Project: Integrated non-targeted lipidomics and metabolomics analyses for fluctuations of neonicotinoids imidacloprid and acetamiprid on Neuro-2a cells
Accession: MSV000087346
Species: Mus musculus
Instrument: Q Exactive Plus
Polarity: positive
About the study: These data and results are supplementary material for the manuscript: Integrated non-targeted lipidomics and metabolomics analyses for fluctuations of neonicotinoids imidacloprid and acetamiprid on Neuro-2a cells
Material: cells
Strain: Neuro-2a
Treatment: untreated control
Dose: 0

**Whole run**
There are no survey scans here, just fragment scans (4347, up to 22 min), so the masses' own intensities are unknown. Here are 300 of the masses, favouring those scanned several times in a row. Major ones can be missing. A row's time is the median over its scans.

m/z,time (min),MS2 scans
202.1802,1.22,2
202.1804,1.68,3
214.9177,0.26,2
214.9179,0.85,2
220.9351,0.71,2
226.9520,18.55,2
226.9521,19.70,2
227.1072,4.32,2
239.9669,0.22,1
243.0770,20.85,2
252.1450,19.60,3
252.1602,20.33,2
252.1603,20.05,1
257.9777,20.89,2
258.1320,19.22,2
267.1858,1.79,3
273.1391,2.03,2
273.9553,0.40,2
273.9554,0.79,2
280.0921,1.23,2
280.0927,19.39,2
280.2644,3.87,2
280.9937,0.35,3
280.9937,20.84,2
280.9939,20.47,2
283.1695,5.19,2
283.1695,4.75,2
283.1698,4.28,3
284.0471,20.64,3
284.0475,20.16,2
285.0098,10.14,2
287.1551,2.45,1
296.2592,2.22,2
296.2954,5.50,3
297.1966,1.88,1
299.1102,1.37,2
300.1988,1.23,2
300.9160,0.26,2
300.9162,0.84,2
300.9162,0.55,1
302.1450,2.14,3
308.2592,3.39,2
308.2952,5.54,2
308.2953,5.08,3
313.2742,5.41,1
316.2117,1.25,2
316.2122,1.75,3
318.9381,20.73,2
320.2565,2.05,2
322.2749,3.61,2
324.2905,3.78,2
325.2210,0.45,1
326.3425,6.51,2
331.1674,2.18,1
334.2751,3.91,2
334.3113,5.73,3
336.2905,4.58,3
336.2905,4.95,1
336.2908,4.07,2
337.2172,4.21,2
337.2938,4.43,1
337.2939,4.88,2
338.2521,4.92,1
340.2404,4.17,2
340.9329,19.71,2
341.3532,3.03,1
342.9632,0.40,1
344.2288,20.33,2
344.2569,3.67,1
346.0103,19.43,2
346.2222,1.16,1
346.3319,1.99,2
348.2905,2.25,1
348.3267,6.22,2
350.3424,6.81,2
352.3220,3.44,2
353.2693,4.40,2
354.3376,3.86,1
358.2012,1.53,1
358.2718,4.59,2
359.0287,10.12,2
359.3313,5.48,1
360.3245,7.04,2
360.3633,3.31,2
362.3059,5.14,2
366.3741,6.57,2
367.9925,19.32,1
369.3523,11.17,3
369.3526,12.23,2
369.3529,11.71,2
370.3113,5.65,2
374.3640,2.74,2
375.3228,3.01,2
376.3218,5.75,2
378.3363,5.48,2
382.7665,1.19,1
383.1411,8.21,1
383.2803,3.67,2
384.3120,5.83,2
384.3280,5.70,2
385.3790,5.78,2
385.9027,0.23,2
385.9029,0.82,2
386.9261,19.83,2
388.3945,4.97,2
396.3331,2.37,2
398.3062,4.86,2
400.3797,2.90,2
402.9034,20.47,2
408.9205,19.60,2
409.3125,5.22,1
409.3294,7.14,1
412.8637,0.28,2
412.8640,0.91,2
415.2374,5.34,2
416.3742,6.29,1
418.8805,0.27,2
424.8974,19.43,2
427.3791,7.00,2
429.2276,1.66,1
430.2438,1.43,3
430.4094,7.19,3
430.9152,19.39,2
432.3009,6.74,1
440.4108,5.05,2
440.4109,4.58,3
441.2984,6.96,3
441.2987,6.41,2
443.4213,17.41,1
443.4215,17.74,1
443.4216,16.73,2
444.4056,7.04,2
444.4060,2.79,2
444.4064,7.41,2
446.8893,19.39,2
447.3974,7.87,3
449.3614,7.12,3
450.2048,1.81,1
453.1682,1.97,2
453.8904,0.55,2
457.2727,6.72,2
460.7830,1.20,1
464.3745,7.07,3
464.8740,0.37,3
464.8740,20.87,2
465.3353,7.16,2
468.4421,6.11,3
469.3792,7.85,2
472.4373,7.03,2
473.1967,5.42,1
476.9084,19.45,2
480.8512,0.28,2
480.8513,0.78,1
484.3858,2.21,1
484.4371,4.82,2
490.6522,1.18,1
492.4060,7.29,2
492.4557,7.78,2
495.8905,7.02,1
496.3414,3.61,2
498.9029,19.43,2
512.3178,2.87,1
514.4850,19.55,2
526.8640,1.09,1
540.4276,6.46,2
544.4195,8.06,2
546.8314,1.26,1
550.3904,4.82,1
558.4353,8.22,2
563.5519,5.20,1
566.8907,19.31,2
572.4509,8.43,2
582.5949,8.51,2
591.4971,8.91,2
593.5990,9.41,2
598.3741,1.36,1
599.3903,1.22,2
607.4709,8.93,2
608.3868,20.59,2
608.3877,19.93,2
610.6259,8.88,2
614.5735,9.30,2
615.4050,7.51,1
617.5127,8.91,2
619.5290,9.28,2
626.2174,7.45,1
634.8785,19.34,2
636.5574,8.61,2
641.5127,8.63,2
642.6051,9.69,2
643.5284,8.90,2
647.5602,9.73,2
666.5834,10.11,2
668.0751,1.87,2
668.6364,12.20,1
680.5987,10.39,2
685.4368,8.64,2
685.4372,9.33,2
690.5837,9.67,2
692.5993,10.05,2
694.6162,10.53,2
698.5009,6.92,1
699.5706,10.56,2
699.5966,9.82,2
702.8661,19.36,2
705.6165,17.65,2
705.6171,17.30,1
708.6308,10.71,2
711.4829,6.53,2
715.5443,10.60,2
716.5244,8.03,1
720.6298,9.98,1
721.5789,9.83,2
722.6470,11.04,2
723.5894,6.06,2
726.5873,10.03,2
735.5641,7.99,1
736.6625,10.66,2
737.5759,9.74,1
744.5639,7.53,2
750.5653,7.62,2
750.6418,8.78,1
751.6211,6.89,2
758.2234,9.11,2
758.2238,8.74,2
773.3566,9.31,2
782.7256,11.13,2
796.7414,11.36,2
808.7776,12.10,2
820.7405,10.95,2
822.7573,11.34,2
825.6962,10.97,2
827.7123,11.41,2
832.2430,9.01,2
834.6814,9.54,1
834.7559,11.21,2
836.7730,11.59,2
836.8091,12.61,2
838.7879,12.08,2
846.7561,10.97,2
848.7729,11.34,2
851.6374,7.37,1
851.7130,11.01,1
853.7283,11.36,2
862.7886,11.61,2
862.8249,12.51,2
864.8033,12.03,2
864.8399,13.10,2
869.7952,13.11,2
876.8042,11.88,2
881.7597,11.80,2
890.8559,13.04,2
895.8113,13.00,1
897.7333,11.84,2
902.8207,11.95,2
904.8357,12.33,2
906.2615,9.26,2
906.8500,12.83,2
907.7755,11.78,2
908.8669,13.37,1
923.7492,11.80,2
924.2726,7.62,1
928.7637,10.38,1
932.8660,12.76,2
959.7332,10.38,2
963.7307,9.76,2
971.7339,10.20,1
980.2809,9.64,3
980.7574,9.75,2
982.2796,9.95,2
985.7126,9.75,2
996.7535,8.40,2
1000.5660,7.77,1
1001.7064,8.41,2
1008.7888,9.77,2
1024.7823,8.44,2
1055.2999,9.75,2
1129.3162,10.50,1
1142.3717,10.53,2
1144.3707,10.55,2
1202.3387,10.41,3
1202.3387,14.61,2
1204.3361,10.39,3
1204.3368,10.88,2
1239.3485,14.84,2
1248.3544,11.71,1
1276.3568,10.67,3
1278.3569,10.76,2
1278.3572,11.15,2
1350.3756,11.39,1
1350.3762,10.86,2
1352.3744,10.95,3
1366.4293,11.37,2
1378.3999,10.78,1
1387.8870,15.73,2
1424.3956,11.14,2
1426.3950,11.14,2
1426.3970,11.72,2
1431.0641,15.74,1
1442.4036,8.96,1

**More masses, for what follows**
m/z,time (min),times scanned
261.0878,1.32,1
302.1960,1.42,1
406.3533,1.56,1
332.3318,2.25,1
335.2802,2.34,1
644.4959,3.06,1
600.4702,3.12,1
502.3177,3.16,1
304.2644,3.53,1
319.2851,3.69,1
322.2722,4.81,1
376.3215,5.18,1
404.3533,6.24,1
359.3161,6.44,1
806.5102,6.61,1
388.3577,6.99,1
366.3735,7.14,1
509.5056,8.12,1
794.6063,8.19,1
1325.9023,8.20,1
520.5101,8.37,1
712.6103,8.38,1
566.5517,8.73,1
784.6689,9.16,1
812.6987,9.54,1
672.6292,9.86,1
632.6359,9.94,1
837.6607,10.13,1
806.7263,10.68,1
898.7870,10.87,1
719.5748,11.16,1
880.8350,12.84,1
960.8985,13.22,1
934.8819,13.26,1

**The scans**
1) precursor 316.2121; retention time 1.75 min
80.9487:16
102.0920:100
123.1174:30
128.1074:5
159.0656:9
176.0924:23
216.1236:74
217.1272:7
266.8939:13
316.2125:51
[M+H]+ of C16H29NO5; best candidate, uncertain: COC(=O)CCC(=O)OCCN1C(C)(C)CC(O)CC1(C)C. Confidence 0.60. Class: Fatty Acyls.
Structure candidates for C16H29NO5 [M+H]+, most likely first: COC(=O)CCC(=O)OCCN1C(C)(C)CC(O)CC1(C)C: 0.60; C=C(CC(=O)OC)OOCCN1C(C)(C)CC(O)CC1(C)C: 0.07; COC(=O)CCC(=O)OCCN1C(C)(C)CCC(O)C1(C)C: 0.05; none of these: 0.28
Assigned peaks: 102.0920 C5H12NO+; 128.1074 C7H14NO+; 159.0656 C7H11O4+; 176.0924 C7H14NO4+; 216.1236 C10H18NO4+; 316.2125 precursor

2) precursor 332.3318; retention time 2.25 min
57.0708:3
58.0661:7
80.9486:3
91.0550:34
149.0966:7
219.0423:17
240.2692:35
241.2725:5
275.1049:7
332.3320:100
Tentatively Benzyl-dimethyl-tetradecylammonium, CCCCCCCCCCCCCC[N+](C)(C)Cc1ccccc1 or a related isomer (C23H42N, [M]+). Confidence 0.54. Class: Benzene and substituted derivatives. A better scan would help confirm this.
Assigned peaks: 57.0708 C4H9+; 58.0661 C3H8N+; 91.0550 C7H7+; 240.2692 C16H34N+ (C7H8 lost); 332.3320 precursor

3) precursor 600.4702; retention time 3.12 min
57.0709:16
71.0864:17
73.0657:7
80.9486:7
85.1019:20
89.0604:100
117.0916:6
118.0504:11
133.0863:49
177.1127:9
C30H62O10, [M+NH4]+: Polidocanol or an isomer (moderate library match). CCCCCCCCCCCCOCCOCCOCCOCCOCCOCCOCCOCCOCCO Branching and double-bond position are not determined by this spectrum.
Assigned peaks: 57.0709 C4H9+; 71.0864 C5H11+; 73.0657 C4H9O+; 85.1019 C6H13+; 89.0604 C4H9O2+; 117.0916 C6H13O2+; 133.0863 C6H13O3+; 177.1127 C8H17O4+

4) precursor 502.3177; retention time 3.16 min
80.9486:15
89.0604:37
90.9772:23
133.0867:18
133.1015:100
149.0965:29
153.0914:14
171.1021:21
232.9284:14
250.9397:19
Likely CCCc1ccc(C2OC(C(O)CO)C3OC(c4ccc(CCC)cc4)OC(CCC)C3O2)cc1 (C29H40O6, [M+NH4]+). Confidence 0.84.
Structure candidates for C29H40O6 [M+NH4]+, most likely first: CCCc1ccc(C2OC(C(O)CO)C3OC(c4ccc(CCC)cc4)OC(CCC)C3O2)cc1: 0.84; none of these: 0.16
Assigned peaks: 133.1015 C10H13+; 149.0965 C10H13O+; 153.0914 C9H13O2+; 171.1021 C9H15O3+

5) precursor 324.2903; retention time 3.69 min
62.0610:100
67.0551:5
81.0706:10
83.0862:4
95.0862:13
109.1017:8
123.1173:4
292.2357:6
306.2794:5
Lipid NAE 18:2 (C20H37NO2, [M+H]+); chains and positions are not fixed. Confidence 0.96.
Assigned peaks: 62.0610 C2H8NO+; 67.0551 C5H7+; 81.0706 C6H9+; 83.0862 C6H11+; 95.0862 C7H11+; 109.1017 C8H13+; 306.2794 C20H36NO+ (H2O lost)

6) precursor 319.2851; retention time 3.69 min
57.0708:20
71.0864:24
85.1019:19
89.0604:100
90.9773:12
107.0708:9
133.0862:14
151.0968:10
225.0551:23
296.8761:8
C18H38O4, [M+H]+: Triethylene Glycol Monododecyl Ether or an isomer (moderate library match). CCCCCCCCCCCCOCCOCCOCCO Chain, branch and double-bond positions are not determined.
Assigned peaks: 57.0708 C4H9+; 71.0864 C5H11+; 85.1019 C6H13+; 107.0708 C4H11O3+; 151.0968 C6H15O4+

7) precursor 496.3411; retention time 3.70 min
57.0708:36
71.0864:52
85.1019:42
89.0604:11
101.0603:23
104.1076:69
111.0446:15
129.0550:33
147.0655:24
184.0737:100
Fragments are those of a lysophosphatidylcholine. Mass fits LPC 16:0, C24H50NO7P, as [M+H]+.
Assigned peaks: 57.0708 C4H9+; 71.0864 C5H11+; 85.1019 C6H13+; 101.0603 C5H9O2+; 104.1076 C5H14NO+; 111.0446 C6H7O2+; 129.0550 C6H9O3+; 147.0655 C6H11O4+; 184.0737 C5H15NO4P+

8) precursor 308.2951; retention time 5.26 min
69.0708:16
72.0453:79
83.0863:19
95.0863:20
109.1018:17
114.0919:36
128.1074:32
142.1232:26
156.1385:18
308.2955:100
Tentatively the lipid FA 18:2 amide of dimethylamine (C20H37NO, [M+H]+). Confidence 0.61.
Assigned peaks: 69.0708 C5H9+; 72.0453 C3H6NO+; 83.0863 C6H11+; 95.0863 C7H11+; 109.1018 C8H13+; 114.0919 C6H12NO+; 128.1074 C7H14NO+; 142.1232 C8H16NO+; 156.1385 C9H18NO+; 308.2955 precursor

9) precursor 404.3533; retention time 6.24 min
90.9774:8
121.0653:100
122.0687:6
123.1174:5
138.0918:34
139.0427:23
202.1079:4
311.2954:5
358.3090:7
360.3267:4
[M+H]+ of C26H45NO2. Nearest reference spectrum C18 0 N-Acyl Tyramine, C(CCCC)CCCCCCCCCCCCC(=O)NCCc1ccc(O)cc1; the fit is partial, so an isomer is as likely. Branching and double-bond position are not determined by this spectrum.
Assigned peaks: 121.0653 C8H9O+; 138.0918 C8H12NO+

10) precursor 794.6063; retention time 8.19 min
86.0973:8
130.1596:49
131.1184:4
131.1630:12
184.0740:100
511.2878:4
Probably PC O-38:5, C46H84NO7P, as [M+H]+. Confidence 0.76.
Assigned peaks: 86.0973 C5H12N+; 130.1596 C8H20N+; 184.0740 C5H15NO4P+

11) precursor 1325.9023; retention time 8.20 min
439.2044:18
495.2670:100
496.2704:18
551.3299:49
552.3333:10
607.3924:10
[2M+H]+ of C42H63O4P; best candidate, uncertain: Tris(2,4-di-tert-butylphenyl)phosphate, CC(C)(C)c1ccc(OP(=O)(Oc2ccc(C(C)(C)C)cc2C(C)(C)C)Oc2ccc(C(C)(C)C)cc2C(C)(C)C)c(C(C)(C)C)c1. This ion alone may not settle the call. Confidence 0.69.

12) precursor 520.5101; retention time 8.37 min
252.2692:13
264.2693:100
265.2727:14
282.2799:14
Level 3: Cer 18:1;O2/16:0 | C34H67NO3 | [M+H-H2O]+.
Assigned peaks: 252.2692 C17H34N+; 264.2693 C18H34N+; 282.2799 C18H36NO+

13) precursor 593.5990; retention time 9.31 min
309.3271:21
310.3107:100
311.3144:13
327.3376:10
[M+H]+ of C38H76N2O2; probably CCCCCCCCCCCCCCCCCC(=O)NCCNC(=O)CCCCCCCCCCCCCCCCC or a near isomer. Confidence 0.75. Class: Fatty Acyls.
Assigned peaks: 309.3271 C20H41N2+; 310.3107 C20H40NO+; 327.3376 C20H43N2O+

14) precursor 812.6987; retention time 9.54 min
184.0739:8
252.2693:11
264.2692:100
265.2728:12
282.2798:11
hexosylceramide; HexCer 18:1;O2/24:0; C48H93NO8; [M+H]+. Double-bond positions are not determined.
Assigned peaks: 252.2693 C17H34N+; 264.2692 C18H34N+; 282.2798 C18H36NO+

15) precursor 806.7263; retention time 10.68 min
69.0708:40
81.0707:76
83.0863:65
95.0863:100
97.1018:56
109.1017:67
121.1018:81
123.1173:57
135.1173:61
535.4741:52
Lipid: TG 47:2 (C50H92O6, [M+NH4]+).
Assigned peaks: 69.0708 C5H9+; 81.0707 C6H9+; 83.0863 C6H11+; 95.0863 C7H11+; 97.1018 C7H13+; 109.1017 C8H13+; 121.1018 C9H13+; 135.1173 C10H15+; 535.4741 C34H63O4+

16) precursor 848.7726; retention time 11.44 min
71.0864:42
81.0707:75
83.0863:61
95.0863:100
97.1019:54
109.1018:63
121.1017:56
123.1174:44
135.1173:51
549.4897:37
Level 3: TG 50:2 | C53H98O6 | [M+NH4]+. Only the total of carbons and double bonds is known.
Assigned peaks: 71.0864 C5H11+; 81.0707 C6H9+; 83.0863 C6H11+; 95.0863 C7H11+; 97.1019 C7H13+; 109.1018 C8H13+; 121.1017 C9H13+; 135.1173 C10H15+; 549.4897 C35H65O4+

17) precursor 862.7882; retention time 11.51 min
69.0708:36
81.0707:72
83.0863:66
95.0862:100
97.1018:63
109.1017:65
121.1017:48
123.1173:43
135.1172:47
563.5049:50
[M+NH4]+ of TG 51:2, C54H100O6 (rule-based lipid annotation).
Assigned peaks: 69.0708 C5H9+; 81.0707 C6H9+; 83.0863 C6H11+; 95.0862 C7H11+; 97.1018 C7H13+; 109.1017 C8H13+; 121.1017 C9H13+; 135.1172 C10H15+; 563.5049 C36H67O4+

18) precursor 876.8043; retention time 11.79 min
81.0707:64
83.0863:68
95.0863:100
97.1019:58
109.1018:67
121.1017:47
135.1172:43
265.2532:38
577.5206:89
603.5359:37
triacylglycerol; TG 52:2; C55H102O6; [M+NH4]+.
Assigned peaks: 81.0707 C6H9+; 83.0863 C6H11+; 95.0863 C7H11+; 97.1019 C7H13+; 109.1018 C8H13+; 121.1017 C9H13+; 135.1172 C10H15+; 265.2532 C18H33O+; 577.5206 C37H69O4+; 603.5359 C39H71O4+

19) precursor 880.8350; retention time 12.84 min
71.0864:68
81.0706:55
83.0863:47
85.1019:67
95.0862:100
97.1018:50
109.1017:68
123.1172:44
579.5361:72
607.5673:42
triacylglycerol; TG 52:0; C55H106O6; [M+NH4]+.
Assigned peaks: 71.0864 C5H11+; 81.0706 C6H9+; 83.0863 C6H11+; 85.1019 C6H13+; 95.0862 C7H11+; 97.1018 C7H13+; 109.1017 C8H13+; 579.5361 C37H71O4+; 607.5673 C39H75O4+

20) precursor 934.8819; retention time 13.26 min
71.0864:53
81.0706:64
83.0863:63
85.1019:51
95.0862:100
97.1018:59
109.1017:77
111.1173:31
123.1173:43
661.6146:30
Level 3: TG 56:1 | C59H112O6 | [M+NH4]+.
Assigned peaks: 71.0864 C5H11+; 81.0706 C6H9+; 83.0863 C6H11+; 85.1019 C6H13+; 95.0862 C7H11+; 97.1018 C7H13+; 109.1017 C8H13+; 111.1173 C8H15+; 661.6146 C43H81O4+

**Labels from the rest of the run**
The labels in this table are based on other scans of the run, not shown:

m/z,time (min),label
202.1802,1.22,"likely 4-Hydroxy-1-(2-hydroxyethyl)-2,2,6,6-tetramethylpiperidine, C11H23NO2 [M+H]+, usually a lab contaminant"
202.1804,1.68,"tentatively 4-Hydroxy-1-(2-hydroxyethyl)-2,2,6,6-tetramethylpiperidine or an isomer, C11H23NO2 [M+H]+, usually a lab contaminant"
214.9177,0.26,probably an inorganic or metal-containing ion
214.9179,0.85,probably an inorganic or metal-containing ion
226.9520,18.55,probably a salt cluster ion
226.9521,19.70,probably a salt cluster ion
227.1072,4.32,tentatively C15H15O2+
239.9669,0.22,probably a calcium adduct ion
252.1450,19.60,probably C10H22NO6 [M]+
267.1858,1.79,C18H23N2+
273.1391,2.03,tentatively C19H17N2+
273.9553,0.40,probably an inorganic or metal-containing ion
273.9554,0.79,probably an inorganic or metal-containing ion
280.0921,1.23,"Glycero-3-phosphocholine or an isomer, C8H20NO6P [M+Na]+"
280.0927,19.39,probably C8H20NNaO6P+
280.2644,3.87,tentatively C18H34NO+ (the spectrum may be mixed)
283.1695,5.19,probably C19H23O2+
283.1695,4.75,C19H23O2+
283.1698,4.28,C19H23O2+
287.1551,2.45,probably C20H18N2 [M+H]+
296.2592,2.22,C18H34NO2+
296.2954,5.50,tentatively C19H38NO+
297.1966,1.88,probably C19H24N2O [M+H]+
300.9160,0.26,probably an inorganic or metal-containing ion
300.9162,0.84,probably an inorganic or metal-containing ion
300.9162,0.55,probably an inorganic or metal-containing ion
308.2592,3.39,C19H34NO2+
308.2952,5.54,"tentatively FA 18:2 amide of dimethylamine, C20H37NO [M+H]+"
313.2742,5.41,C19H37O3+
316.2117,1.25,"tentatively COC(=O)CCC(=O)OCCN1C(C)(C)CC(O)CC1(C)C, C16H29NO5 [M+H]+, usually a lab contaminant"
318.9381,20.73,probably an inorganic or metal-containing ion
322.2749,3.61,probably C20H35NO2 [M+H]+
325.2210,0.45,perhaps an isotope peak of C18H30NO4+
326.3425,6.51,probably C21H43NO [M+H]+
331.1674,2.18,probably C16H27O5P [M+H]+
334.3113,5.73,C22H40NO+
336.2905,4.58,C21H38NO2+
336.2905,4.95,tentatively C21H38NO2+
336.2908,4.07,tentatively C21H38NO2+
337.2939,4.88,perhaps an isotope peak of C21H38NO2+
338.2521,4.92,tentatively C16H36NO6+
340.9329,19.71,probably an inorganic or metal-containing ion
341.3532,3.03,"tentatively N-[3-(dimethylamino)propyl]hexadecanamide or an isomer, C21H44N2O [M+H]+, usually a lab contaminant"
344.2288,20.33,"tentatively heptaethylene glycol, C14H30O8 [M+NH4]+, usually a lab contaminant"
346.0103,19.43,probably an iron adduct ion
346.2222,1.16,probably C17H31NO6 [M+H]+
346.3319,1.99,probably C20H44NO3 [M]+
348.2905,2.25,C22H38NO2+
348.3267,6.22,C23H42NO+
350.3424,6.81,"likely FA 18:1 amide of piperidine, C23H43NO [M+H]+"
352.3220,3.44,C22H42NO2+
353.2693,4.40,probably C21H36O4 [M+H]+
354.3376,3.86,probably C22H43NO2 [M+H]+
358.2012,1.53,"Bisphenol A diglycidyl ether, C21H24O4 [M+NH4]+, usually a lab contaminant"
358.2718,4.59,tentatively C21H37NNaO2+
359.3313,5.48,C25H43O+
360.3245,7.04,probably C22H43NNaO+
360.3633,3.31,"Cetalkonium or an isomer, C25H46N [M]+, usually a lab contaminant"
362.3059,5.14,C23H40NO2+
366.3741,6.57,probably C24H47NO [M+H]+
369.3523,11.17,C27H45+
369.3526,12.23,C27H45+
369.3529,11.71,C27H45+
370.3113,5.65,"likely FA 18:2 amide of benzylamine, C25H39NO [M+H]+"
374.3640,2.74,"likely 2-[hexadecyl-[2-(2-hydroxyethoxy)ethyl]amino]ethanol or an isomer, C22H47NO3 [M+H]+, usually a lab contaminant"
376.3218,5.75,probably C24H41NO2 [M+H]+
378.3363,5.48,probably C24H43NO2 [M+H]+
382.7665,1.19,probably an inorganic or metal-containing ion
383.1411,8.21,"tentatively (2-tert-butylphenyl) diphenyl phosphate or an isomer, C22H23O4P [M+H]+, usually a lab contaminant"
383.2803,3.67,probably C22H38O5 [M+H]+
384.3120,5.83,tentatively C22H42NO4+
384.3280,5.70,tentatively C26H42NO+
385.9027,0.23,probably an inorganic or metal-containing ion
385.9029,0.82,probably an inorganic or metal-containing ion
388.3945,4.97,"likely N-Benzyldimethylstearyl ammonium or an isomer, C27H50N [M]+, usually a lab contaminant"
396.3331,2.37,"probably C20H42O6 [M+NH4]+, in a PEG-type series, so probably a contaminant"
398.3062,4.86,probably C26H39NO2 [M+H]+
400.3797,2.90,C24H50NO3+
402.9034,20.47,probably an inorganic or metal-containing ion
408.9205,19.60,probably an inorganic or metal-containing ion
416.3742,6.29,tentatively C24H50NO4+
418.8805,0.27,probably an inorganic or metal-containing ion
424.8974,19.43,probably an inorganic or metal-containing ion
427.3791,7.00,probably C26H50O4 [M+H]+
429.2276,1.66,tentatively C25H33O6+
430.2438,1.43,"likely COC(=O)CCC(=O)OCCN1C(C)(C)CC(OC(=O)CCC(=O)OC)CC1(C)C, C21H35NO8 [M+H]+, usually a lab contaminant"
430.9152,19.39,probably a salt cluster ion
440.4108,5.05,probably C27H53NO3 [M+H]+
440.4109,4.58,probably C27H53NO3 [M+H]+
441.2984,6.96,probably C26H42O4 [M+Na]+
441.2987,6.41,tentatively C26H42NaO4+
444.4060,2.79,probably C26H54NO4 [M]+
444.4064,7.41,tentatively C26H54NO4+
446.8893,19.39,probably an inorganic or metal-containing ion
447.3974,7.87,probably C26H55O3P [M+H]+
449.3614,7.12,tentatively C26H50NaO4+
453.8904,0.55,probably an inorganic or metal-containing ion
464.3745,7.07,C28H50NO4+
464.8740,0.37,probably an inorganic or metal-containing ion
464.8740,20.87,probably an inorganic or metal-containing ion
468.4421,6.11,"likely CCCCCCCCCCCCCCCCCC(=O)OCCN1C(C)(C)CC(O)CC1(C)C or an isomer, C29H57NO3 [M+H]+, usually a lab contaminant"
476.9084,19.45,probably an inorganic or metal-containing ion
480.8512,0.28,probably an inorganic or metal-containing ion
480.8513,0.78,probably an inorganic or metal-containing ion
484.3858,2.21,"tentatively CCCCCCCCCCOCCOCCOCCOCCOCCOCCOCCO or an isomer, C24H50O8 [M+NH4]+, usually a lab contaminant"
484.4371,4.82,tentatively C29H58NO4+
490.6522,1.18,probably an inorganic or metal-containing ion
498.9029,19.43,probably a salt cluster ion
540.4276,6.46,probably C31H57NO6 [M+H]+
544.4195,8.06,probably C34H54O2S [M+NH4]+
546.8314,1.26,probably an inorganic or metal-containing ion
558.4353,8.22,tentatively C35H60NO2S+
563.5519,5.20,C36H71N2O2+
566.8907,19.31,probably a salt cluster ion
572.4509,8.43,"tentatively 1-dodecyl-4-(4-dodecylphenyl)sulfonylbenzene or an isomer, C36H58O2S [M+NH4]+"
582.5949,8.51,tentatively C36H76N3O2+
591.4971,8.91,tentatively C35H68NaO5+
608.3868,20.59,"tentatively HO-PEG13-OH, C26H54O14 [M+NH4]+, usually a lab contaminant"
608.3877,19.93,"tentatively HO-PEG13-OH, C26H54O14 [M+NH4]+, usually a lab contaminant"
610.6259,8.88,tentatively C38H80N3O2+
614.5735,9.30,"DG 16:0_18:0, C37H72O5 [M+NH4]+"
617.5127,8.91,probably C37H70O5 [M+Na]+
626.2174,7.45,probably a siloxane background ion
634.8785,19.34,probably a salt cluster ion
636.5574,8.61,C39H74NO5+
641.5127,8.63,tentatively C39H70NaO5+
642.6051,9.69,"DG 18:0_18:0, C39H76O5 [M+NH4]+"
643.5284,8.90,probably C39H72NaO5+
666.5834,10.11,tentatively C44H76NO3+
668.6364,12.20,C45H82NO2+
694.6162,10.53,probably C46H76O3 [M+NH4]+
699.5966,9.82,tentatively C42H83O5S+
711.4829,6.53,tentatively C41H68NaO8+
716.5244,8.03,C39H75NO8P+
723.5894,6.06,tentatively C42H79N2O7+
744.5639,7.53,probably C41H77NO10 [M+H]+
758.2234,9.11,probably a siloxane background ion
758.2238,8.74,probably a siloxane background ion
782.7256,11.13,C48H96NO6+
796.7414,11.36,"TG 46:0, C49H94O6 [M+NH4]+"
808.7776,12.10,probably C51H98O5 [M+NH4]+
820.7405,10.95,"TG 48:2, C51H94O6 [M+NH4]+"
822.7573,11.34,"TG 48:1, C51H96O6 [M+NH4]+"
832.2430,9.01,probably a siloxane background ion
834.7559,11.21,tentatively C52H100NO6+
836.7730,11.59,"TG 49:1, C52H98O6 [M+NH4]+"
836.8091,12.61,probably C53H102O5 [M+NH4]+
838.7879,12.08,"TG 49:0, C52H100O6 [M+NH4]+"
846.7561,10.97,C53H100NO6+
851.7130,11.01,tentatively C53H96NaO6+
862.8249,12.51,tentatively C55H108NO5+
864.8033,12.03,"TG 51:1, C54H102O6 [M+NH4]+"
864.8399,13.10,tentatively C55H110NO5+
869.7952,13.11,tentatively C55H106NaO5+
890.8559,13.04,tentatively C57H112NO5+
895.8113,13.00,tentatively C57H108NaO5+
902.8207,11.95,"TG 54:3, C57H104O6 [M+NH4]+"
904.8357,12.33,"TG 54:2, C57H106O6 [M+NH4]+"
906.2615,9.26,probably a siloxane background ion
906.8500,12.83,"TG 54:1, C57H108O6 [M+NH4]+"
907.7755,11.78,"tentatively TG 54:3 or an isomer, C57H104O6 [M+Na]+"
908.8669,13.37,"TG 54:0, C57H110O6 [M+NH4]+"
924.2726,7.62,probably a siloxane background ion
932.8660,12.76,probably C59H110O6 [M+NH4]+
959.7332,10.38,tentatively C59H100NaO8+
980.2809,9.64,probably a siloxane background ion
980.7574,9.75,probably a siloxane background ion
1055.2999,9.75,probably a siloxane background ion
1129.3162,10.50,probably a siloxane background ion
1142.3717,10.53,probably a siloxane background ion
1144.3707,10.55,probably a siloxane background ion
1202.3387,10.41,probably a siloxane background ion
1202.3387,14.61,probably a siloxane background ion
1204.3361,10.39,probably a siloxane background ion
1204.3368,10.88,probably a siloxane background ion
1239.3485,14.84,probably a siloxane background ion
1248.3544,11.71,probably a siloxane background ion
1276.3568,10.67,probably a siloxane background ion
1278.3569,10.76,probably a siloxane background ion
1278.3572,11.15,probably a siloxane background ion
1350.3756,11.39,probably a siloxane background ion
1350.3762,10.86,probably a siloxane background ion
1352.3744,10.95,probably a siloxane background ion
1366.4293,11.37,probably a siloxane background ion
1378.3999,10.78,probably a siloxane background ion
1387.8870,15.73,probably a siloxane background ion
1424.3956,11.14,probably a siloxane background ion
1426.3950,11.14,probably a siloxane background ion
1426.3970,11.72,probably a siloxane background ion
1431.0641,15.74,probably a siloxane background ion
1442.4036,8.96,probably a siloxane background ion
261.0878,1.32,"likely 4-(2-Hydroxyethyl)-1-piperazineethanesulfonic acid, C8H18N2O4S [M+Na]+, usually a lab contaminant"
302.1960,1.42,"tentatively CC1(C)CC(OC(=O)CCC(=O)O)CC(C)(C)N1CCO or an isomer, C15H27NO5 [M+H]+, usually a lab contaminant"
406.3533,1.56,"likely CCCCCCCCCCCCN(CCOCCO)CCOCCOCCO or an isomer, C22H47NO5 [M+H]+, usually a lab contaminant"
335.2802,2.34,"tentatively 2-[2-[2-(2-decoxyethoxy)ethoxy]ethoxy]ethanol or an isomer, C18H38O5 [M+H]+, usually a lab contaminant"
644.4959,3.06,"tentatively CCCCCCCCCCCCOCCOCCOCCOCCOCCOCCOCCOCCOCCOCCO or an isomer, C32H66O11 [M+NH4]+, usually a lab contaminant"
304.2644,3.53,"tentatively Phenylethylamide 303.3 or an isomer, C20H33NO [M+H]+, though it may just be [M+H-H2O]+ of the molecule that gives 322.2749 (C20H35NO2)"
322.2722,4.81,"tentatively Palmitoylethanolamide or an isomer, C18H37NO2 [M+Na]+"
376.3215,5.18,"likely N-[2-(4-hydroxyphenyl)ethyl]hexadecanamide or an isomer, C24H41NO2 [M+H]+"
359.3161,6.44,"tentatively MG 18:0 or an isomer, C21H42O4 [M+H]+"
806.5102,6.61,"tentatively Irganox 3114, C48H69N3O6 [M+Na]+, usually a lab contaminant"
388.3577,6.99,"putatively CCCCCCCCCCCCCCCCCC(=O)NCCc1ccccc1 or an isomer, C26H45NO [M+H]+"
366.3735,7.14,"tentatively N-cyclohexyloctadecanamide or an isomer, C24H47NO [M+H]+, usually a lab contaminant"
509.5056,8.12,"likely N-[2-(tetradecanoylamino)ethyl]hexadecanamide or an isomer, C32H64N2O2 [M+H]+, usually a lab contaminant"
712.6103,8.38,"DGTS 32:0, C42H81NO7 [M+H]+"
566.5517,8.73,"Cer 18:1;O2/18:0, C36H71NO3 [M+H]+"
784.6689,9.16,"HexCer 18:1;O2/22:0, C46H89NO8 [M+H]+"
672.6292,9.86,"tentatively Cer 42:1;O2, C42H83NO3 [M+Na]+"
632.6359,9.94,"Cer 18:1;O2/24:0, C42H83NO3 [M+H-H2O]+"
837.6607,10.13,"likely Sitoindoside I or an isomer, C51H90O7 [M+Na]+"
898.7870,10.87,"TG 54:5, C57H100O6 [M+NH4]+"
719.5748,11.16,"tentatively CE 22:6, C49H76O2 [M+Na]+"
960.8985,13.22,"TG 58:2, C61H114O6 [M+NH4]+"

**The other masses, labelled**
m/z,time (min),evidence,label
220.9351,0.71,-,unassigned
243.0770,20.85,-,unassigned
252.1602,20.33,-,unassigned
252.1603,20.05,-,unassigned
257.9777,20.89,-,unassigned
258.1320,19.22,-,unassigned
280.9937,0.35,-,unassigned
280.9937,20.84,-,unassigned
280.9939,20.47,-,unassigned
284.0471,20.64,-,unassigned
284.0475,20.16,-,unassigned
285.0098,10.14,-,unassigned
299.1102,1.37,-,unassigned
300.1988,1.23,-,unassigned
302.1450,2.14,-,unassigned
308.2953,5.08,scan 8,"tentatively FA 18:2 amide of dimethylamine, C20H37NO [M+H]+"
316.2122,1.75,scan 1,"tentatively COC(=O)CCC(=O)OCCN1C(C)(C)CC(O)CC1(C)C, C16H29NO5 [M+H]+, usually a lab contaminant"
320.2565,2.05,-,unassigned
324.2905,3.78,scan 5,"NAE 18:2, C20H37NO2 [M+H]+"
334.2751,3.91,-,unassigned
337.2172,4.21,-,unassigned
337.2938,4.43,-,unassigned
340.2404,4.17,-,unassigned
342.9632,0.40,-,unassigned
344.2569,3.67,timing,probably [M+Na]+ of the molecule that gives 322.2749 (C20H35NO2)
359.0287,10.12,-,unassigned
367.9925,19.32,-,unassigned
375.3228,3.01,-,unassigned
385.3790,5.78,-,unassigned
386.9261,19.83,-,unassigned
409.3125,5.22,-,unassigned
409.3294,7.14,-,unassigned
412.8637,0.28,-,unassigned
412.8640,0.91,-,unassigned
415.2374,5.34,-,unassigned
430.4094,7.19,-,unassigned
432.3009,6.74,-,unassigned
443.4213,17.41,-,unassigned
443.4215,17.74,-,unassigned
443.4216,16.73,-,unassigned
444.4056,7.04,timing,probably [M+NH4]+ of the molecule that gives 427.3791 (C26H50O4)
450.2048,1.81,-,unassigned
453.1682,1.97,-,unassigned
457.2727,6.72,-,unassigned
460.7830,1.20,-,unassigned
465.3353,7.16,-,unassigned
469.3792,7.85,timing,probably [M+Na]+ of the molecule that gives 447.3974 (C26H55O3P)
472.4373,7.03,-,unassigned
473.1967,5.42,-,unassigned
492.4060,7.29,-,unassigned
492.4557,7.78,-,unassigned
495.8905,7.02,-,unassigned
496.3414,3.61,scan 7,"LPC 16:0, C24H50NO7P [M+H]+"
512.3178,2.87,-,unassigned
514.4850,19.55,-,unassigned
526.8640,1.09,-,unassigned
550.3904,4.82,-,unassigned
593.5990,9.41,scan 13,"likely CCCCCCCCCCCCCCCCCC(=O)NCCNC(=O)CCCCCCCCCCCCCCCCC or an isomer, C38H76N2O2 [M+H]+, usually a lab contaminant"
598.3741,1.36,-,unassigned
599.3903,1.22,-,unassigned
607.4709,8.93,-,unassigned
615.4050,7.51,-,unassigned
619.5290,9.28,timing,probably [M+Na]+ of the molecule that gives 614.5735 (DG 16:0_18:0)
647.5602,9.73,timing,probably [M+Na]+ of the molecule that gives 642.6051 (DG 18:0_18:0)
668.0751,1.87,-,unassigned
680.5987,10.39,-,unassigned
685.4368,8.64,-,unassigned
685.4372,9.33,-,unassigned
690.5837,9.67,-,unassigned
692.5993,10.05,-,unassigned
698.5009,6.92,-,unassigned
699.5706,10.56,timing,probably [M+Na]+ of the molecule that gives 694.6162 (C46H76O3)
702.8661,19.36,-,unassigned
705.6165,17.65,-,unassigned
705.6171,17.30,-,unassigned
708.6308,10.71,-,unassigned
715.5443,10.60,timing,probably [M+K]+ of the molecule that gives 694.6162 (C46H76O3)
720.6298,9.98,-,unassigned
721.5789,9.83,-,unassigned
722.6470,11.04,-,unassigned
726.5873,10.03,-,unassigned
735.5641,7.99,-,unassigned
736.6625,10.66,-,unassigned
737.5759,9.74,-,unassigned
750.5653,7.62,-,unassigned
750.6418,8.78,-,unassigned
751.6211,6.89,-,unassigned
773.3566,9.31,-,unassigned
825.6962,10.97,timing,probably [M+Na]+ of the molecule that gives 820.7405 (TG 48:2)
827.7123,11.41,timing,probably [M+Na]+ of the molecule that gives 822.7573 (TG 48:1)
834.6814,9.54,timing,probably [M+Na]+ of the molecule that gives 812.6987 (HexCer 18:1;O2/24:0)
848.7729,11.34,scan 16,"TG 50:2, C53H98O6 [M+NH4]+"
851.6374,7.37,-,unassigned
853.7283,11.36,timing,probably [M+Na]+ of the molecule that gives 848.7729 (TG 50:2)
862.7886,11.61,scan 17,"TG 51:2, C54H100O6 [M+NH4]+"
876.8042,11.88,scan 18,"TG 52:2, C55H102O6 [M+NH4]+"
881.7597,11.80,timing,probably [M+Na]+ of the molecule that gives 876.8042 (TG 52:2)
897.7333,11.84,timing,probably [M+K]+ of the molecule that gives 876.8042 (TG 52:2)
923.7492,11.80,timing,probably [M+K]+ of the molecule that gives 907.7755 (tentatively TG 54:3 or an isomer)
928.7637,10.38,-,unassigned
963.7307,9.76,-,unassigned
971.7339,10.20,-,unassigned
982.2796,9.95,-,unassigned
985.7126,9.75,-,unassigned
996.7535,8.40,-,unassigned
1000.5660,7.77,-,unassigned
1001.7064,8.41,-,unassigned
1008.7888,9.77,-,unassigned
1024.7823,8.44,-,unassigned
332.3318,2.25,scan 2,"tentatively Benzyl-dimethyl-tetradecylammonium or an isomer, C23H42N [M]+, usually a lab contaminant"
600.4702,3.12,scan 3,"tentatively Polidocanol or an isomer, C30H62O10 [M+NH4]+, usually a lab contaminant"
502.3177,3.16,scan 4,"likely CCCc1ccc(C2OC(C(O)CO)C3OC(c4ccc(CCC)cc4)OC(CCC)C3O2)cc1, C29H40O6 [M+NH4]+"
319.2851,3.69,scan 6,"tentatively Triethylene Glycol Monododecyl Ether or an isomer, C18H38O4 [M+H]+, usually a lab contaminant"
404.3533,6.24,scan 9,"tentatively C18 0 N-Acyl Tyramine or an isomer, C26H45NO2 [M+H]+"
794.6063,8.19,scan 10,"likely PC O-38:5, C46H84NO7P [M+H]+"
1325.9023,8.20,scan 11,"tentatively Tris(2,4-di-tert-butylphenyl)phosphate, C42H63O4P [2M+H]+, usually a lab contaminant"
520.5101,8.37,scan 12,"Cer 18:1;O2/16:0, C34H67NO3 [M+H-H2O]+"
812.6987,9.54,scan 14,"HexCer 18:1;O2/24:0, C48H93NO8 [M+H]+"
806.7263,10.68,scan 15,"TG 47:2, C50H92O6 [M+NH4]+"
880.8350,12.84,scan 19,"TG 52:0, C55H106O6 [M+NH4]+"
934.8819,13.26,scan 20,"TG 56:1, C59H112O6 [M+NH4]+"

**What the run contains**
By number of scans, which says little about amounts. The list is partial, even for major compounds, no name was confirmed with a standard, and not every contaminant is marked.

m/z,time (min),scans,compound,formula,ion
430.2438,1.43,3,"likely COC(=O)CCC(=O)OCCN1C(C)(C)CC(OC(=O)CCC(=O)OC)CC1(C)C, usually a lab contaminant",C21H35NO8,[M+H]+
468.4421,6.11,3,"likely CCCCCCCCCCCCCCCCCC(=O)OCCN1C(C)(C)CC(O)CC1(C)C or an isomer, usually a lab contaminant",C29H57NO3,[M+H]+
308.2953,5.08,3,tentatively FA 18:2 amide of dimethylamine,C20H37NO,[M+H]+
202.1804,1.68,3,"tentatively 4-Hydroxy-1-(2-hydroxyethyl)-2,2,6,6-tetramethylpiperidine or an isomer, usually a lab contaminant",C11H23NO2,[M+H]+
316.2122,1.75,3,"tentatively COC(=O)CCC(=O)OCCN1C(C)(C)CC(O)CC1(C)C, usually a lab contaminant",C16H29NO5,[M+H]+
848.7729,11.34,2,TG 50:2,C53H98O6,[M+NH4]+
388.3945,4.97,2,"likely N-Benzyldimethylstearyl ammonium or an isomer, usually a lab contaminant",C27H50N,[M]+
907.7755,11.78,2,tentatively TG 54:3 or an isomer,C57H104O6,[M+Na]+
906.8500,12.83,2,TG 54:1,C57H108O6,[M+NH4]+
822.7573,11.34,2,TG 48:1,C51H96O6,[M+NH4]+
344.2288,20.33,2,"tentatively heptaethylene glycol, usually a lab contaminant",C14H30O8,[M+NH4]+
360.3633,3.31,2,"Cetalkonium or an isomer, usually a lab contaminant",C25H46N,[M]+
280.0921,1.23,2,Glycero-3-phosphocholine or an isomer,C8H20NO6P,[M+Na]+
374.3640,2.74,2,"likely 2-[hexadecyl-[2-(2-hydroxyethoxy)ethyl]amino]ethanol or an isomer, usually a lab contaminant",C22H47NO3,[M+H]+
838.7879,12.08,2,TG 49:0,C52H100O6,[M+NH4]+
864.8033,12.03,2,TG 51:1,C54H102O6,[M+NH4]+
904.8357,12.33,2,TG 54:2,C57H106O6,[M+NH4]+
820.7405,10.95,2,TG 48:2,C51H94O6,[M+NH4]+
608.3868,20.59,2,"tentatively HO-PEG13-OH, usually a lab contaminant",C26H54O14,[M+NH4]+
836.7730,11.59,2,TG 49:1,C52H98O6,[M+NH4]+
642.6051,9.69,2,DG 18:0_18:0,C39H76O5,[M+NH4]+
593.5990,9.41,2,"likely CCCCCCCCCCCCCCCCCC(=O)NCCNC(=O)CCCCCCCCCCCCCCCCC or an isomer, usually a lab contaminant",C38H76N2O2,[M+H]+
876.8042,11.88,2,TG 52:2,C55H102O6,[M+NH4]+
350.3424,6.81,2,likely FA 18:1 amide of piperidine,C23H43NO,[M+H]+
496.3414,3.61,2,LPC 16:0,C24H50NO7P,[M+H]+
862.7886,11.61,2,TG 51:2,C54H100O6,[M+NH4]+
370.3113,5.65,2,likely FA 18:2 amide of benzylamine,C25H39NO,[M+H]+
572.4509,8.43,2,tentatively 1-dodecyl-4-(4-dodecylphenyl)sulfonylbenzene or an isomer,C36H58O2S,[M+NH4]+
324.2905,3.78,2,NAE 18:2,C20H37NO2,[M+H]+
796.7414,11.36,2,TG 46:0,C49H94O6,[M+NH4]+
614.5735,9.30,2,DG 16:0_18:0,C37H72O5,[M+NH4]+
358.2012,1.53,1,"Bisphenol A diglycidyl ether, usually a lab contaminant",C21H24O4,[M+NH4]+
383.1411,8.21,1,"tentatively (2-tert-butylphenyl) diphenyl phosphate or an isomer, usually a lab contaminant",C22H23O4P,[M+H]+
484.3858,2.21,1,"tentatively CCCCCCCCCCOCCOCCOCCOCCOCCOCCOCCO or an isomer, usually a lab contaminant",C24H50O8,[M+NH4]+
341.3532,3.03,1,"tentatively N-[3-(dimethylamino)propyl]hexadecanamide or an isomer, usually a lab contaminant",C21H44N2O,[M+H]+
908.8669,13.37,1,TG 54:0,C57H110O6,[M+NH4]+
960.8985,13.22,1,TG 58:2,C61H114O6,[M+NH4]+
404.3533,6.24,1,tentatively C18 0 N-Acyl Tyramine or an isomer,C26H45NO2,[M+H]+
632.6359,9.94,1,Cer 18:1;O2/24:0,C42H83NO3,[M+H-H2O]+
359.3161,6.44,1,tentatively MG 18:0 or an isomer,C21H42O4,[M+H]+
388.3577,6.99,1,putatively CCCCCCCCCCCCCCCCCC(=O)NCCc1ccccc1 or an isomer,C26H45NO,[M+H]+
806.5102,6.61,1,"tentatively Irganox 3114, usually a lab contaminant",C48H69N3O6,[M+Na]+
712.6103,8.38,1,DGTS 32:0,C42H81NO7,[M+H]+
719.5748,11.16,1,tentatively CE 22:6,C49H76O2,[M+Na]+
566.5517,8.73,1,Cer 18:1;O2/18:0,C36H71NO3,[M+H]+
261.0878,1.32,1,"likely 4-(2-Hydroxyethyl)-1-piperazineethanesulfonic acid, usually a lab contaminant",C8H18N2O4S,[M+Na]+
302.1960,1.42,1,"tentatively CC1(C)CC(OC(=O)CCC(=O)O)CC(C)(C)N1CCO or an isomer, usually a lab contaminant",C15H27NO5,[M+H]+
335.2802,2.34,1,"tentatively 2-[2-[2-(2-decoxyethoxy)ethoxy]ethoxy]ethanol or an isomer, usually a lab contaminant",C18H38O5,[M+H]+
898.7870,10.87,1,TG 54:5,C57H100O6,[M+NH4]+
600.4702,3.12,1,"tentatively Polidocanol or an isomer, usually a lab contaminant",C30H62O10,[M+NH4]+
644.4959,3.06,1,"tentatively CCCCCCCCCCCCOCCOCCOCCOCCOCCOCCOCCOCCOCCOCCO or an isomer, usually a lab contaminant",C32H66O11,[M+NH4]+
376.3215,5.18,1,likely N-[2-(4-hydroxyphenyl)ethyl]hexadecanamide or an isomer,C24H41NO2,[M+H]+
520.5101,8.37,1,Cer 18:1;O2/16:0,C34H67NO3,[M+H-H2O]+
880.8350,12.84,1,TG 52:0,C55H106O6,[M+NH4]+
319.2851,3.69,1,"tentatively Triethylene Glycol Monododecyl Ether or an isomer, usually a lab contaminant",C18H38O4,[M+H]+
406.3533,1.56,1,"likely CCCCCCCCCCCCN(CCOCCO)CCOCCOCCO or an isomer, usually a lab contaminant",C22H47NO5,[M+H]+
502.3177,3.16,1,likely CCCc1ccc(C2OC(C(O)CO)C3OC(c4ccc(CCC)cc4)OC(CCC)C3O2)cc1,C29H40O6,[M+NH4]+
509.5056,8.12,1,"likely N-[2-(tetradecanoylamino)ethyl]hexadecanamide or an isomer, usually a lab contaminant",C32H64N2O2,[M+H]+
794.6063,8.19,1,likely PC O-38:5,C46H84NO7P,[M+H]+
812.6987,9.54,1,HexCer 18:1;O2/24:0,C48H93NO8,[M+H]+
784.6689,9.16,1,HexCer 18:1;O2/22:0,C46H89NO8,[M+H]+
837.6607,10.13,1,likely Sitoindoside I or an isomer,C51H90O7,[M+Na]+
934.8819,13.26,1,TG 56:1,C59H112O6,[M+NH4]+
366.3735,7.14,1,"tentatively N-cyclohexyloctadecanamide or an isomer, usually a lab contaminant",C24H47NO,[M+H]+
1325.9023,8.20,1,"tentatively Tris(2,4-di-tert-butylphenyl)phosphate, usually a lab contaminant",C42H63O4P,[2M+H]+
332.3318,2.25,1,"tentatively Benzyl-dimethyl-tetradecylammonium or an isomer, usually a lab contaminant",C23H42N,[M]+
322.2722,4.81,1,tentatively Palmitoylethanolamide or an isomer,C18H37NO2,[M+Na]+
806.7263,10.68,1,TG 47:2,C50H92O6,[M+NH4]+
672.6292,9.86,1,tentatively Cer 42:1;O2,C42H83NO3,[M+Na]+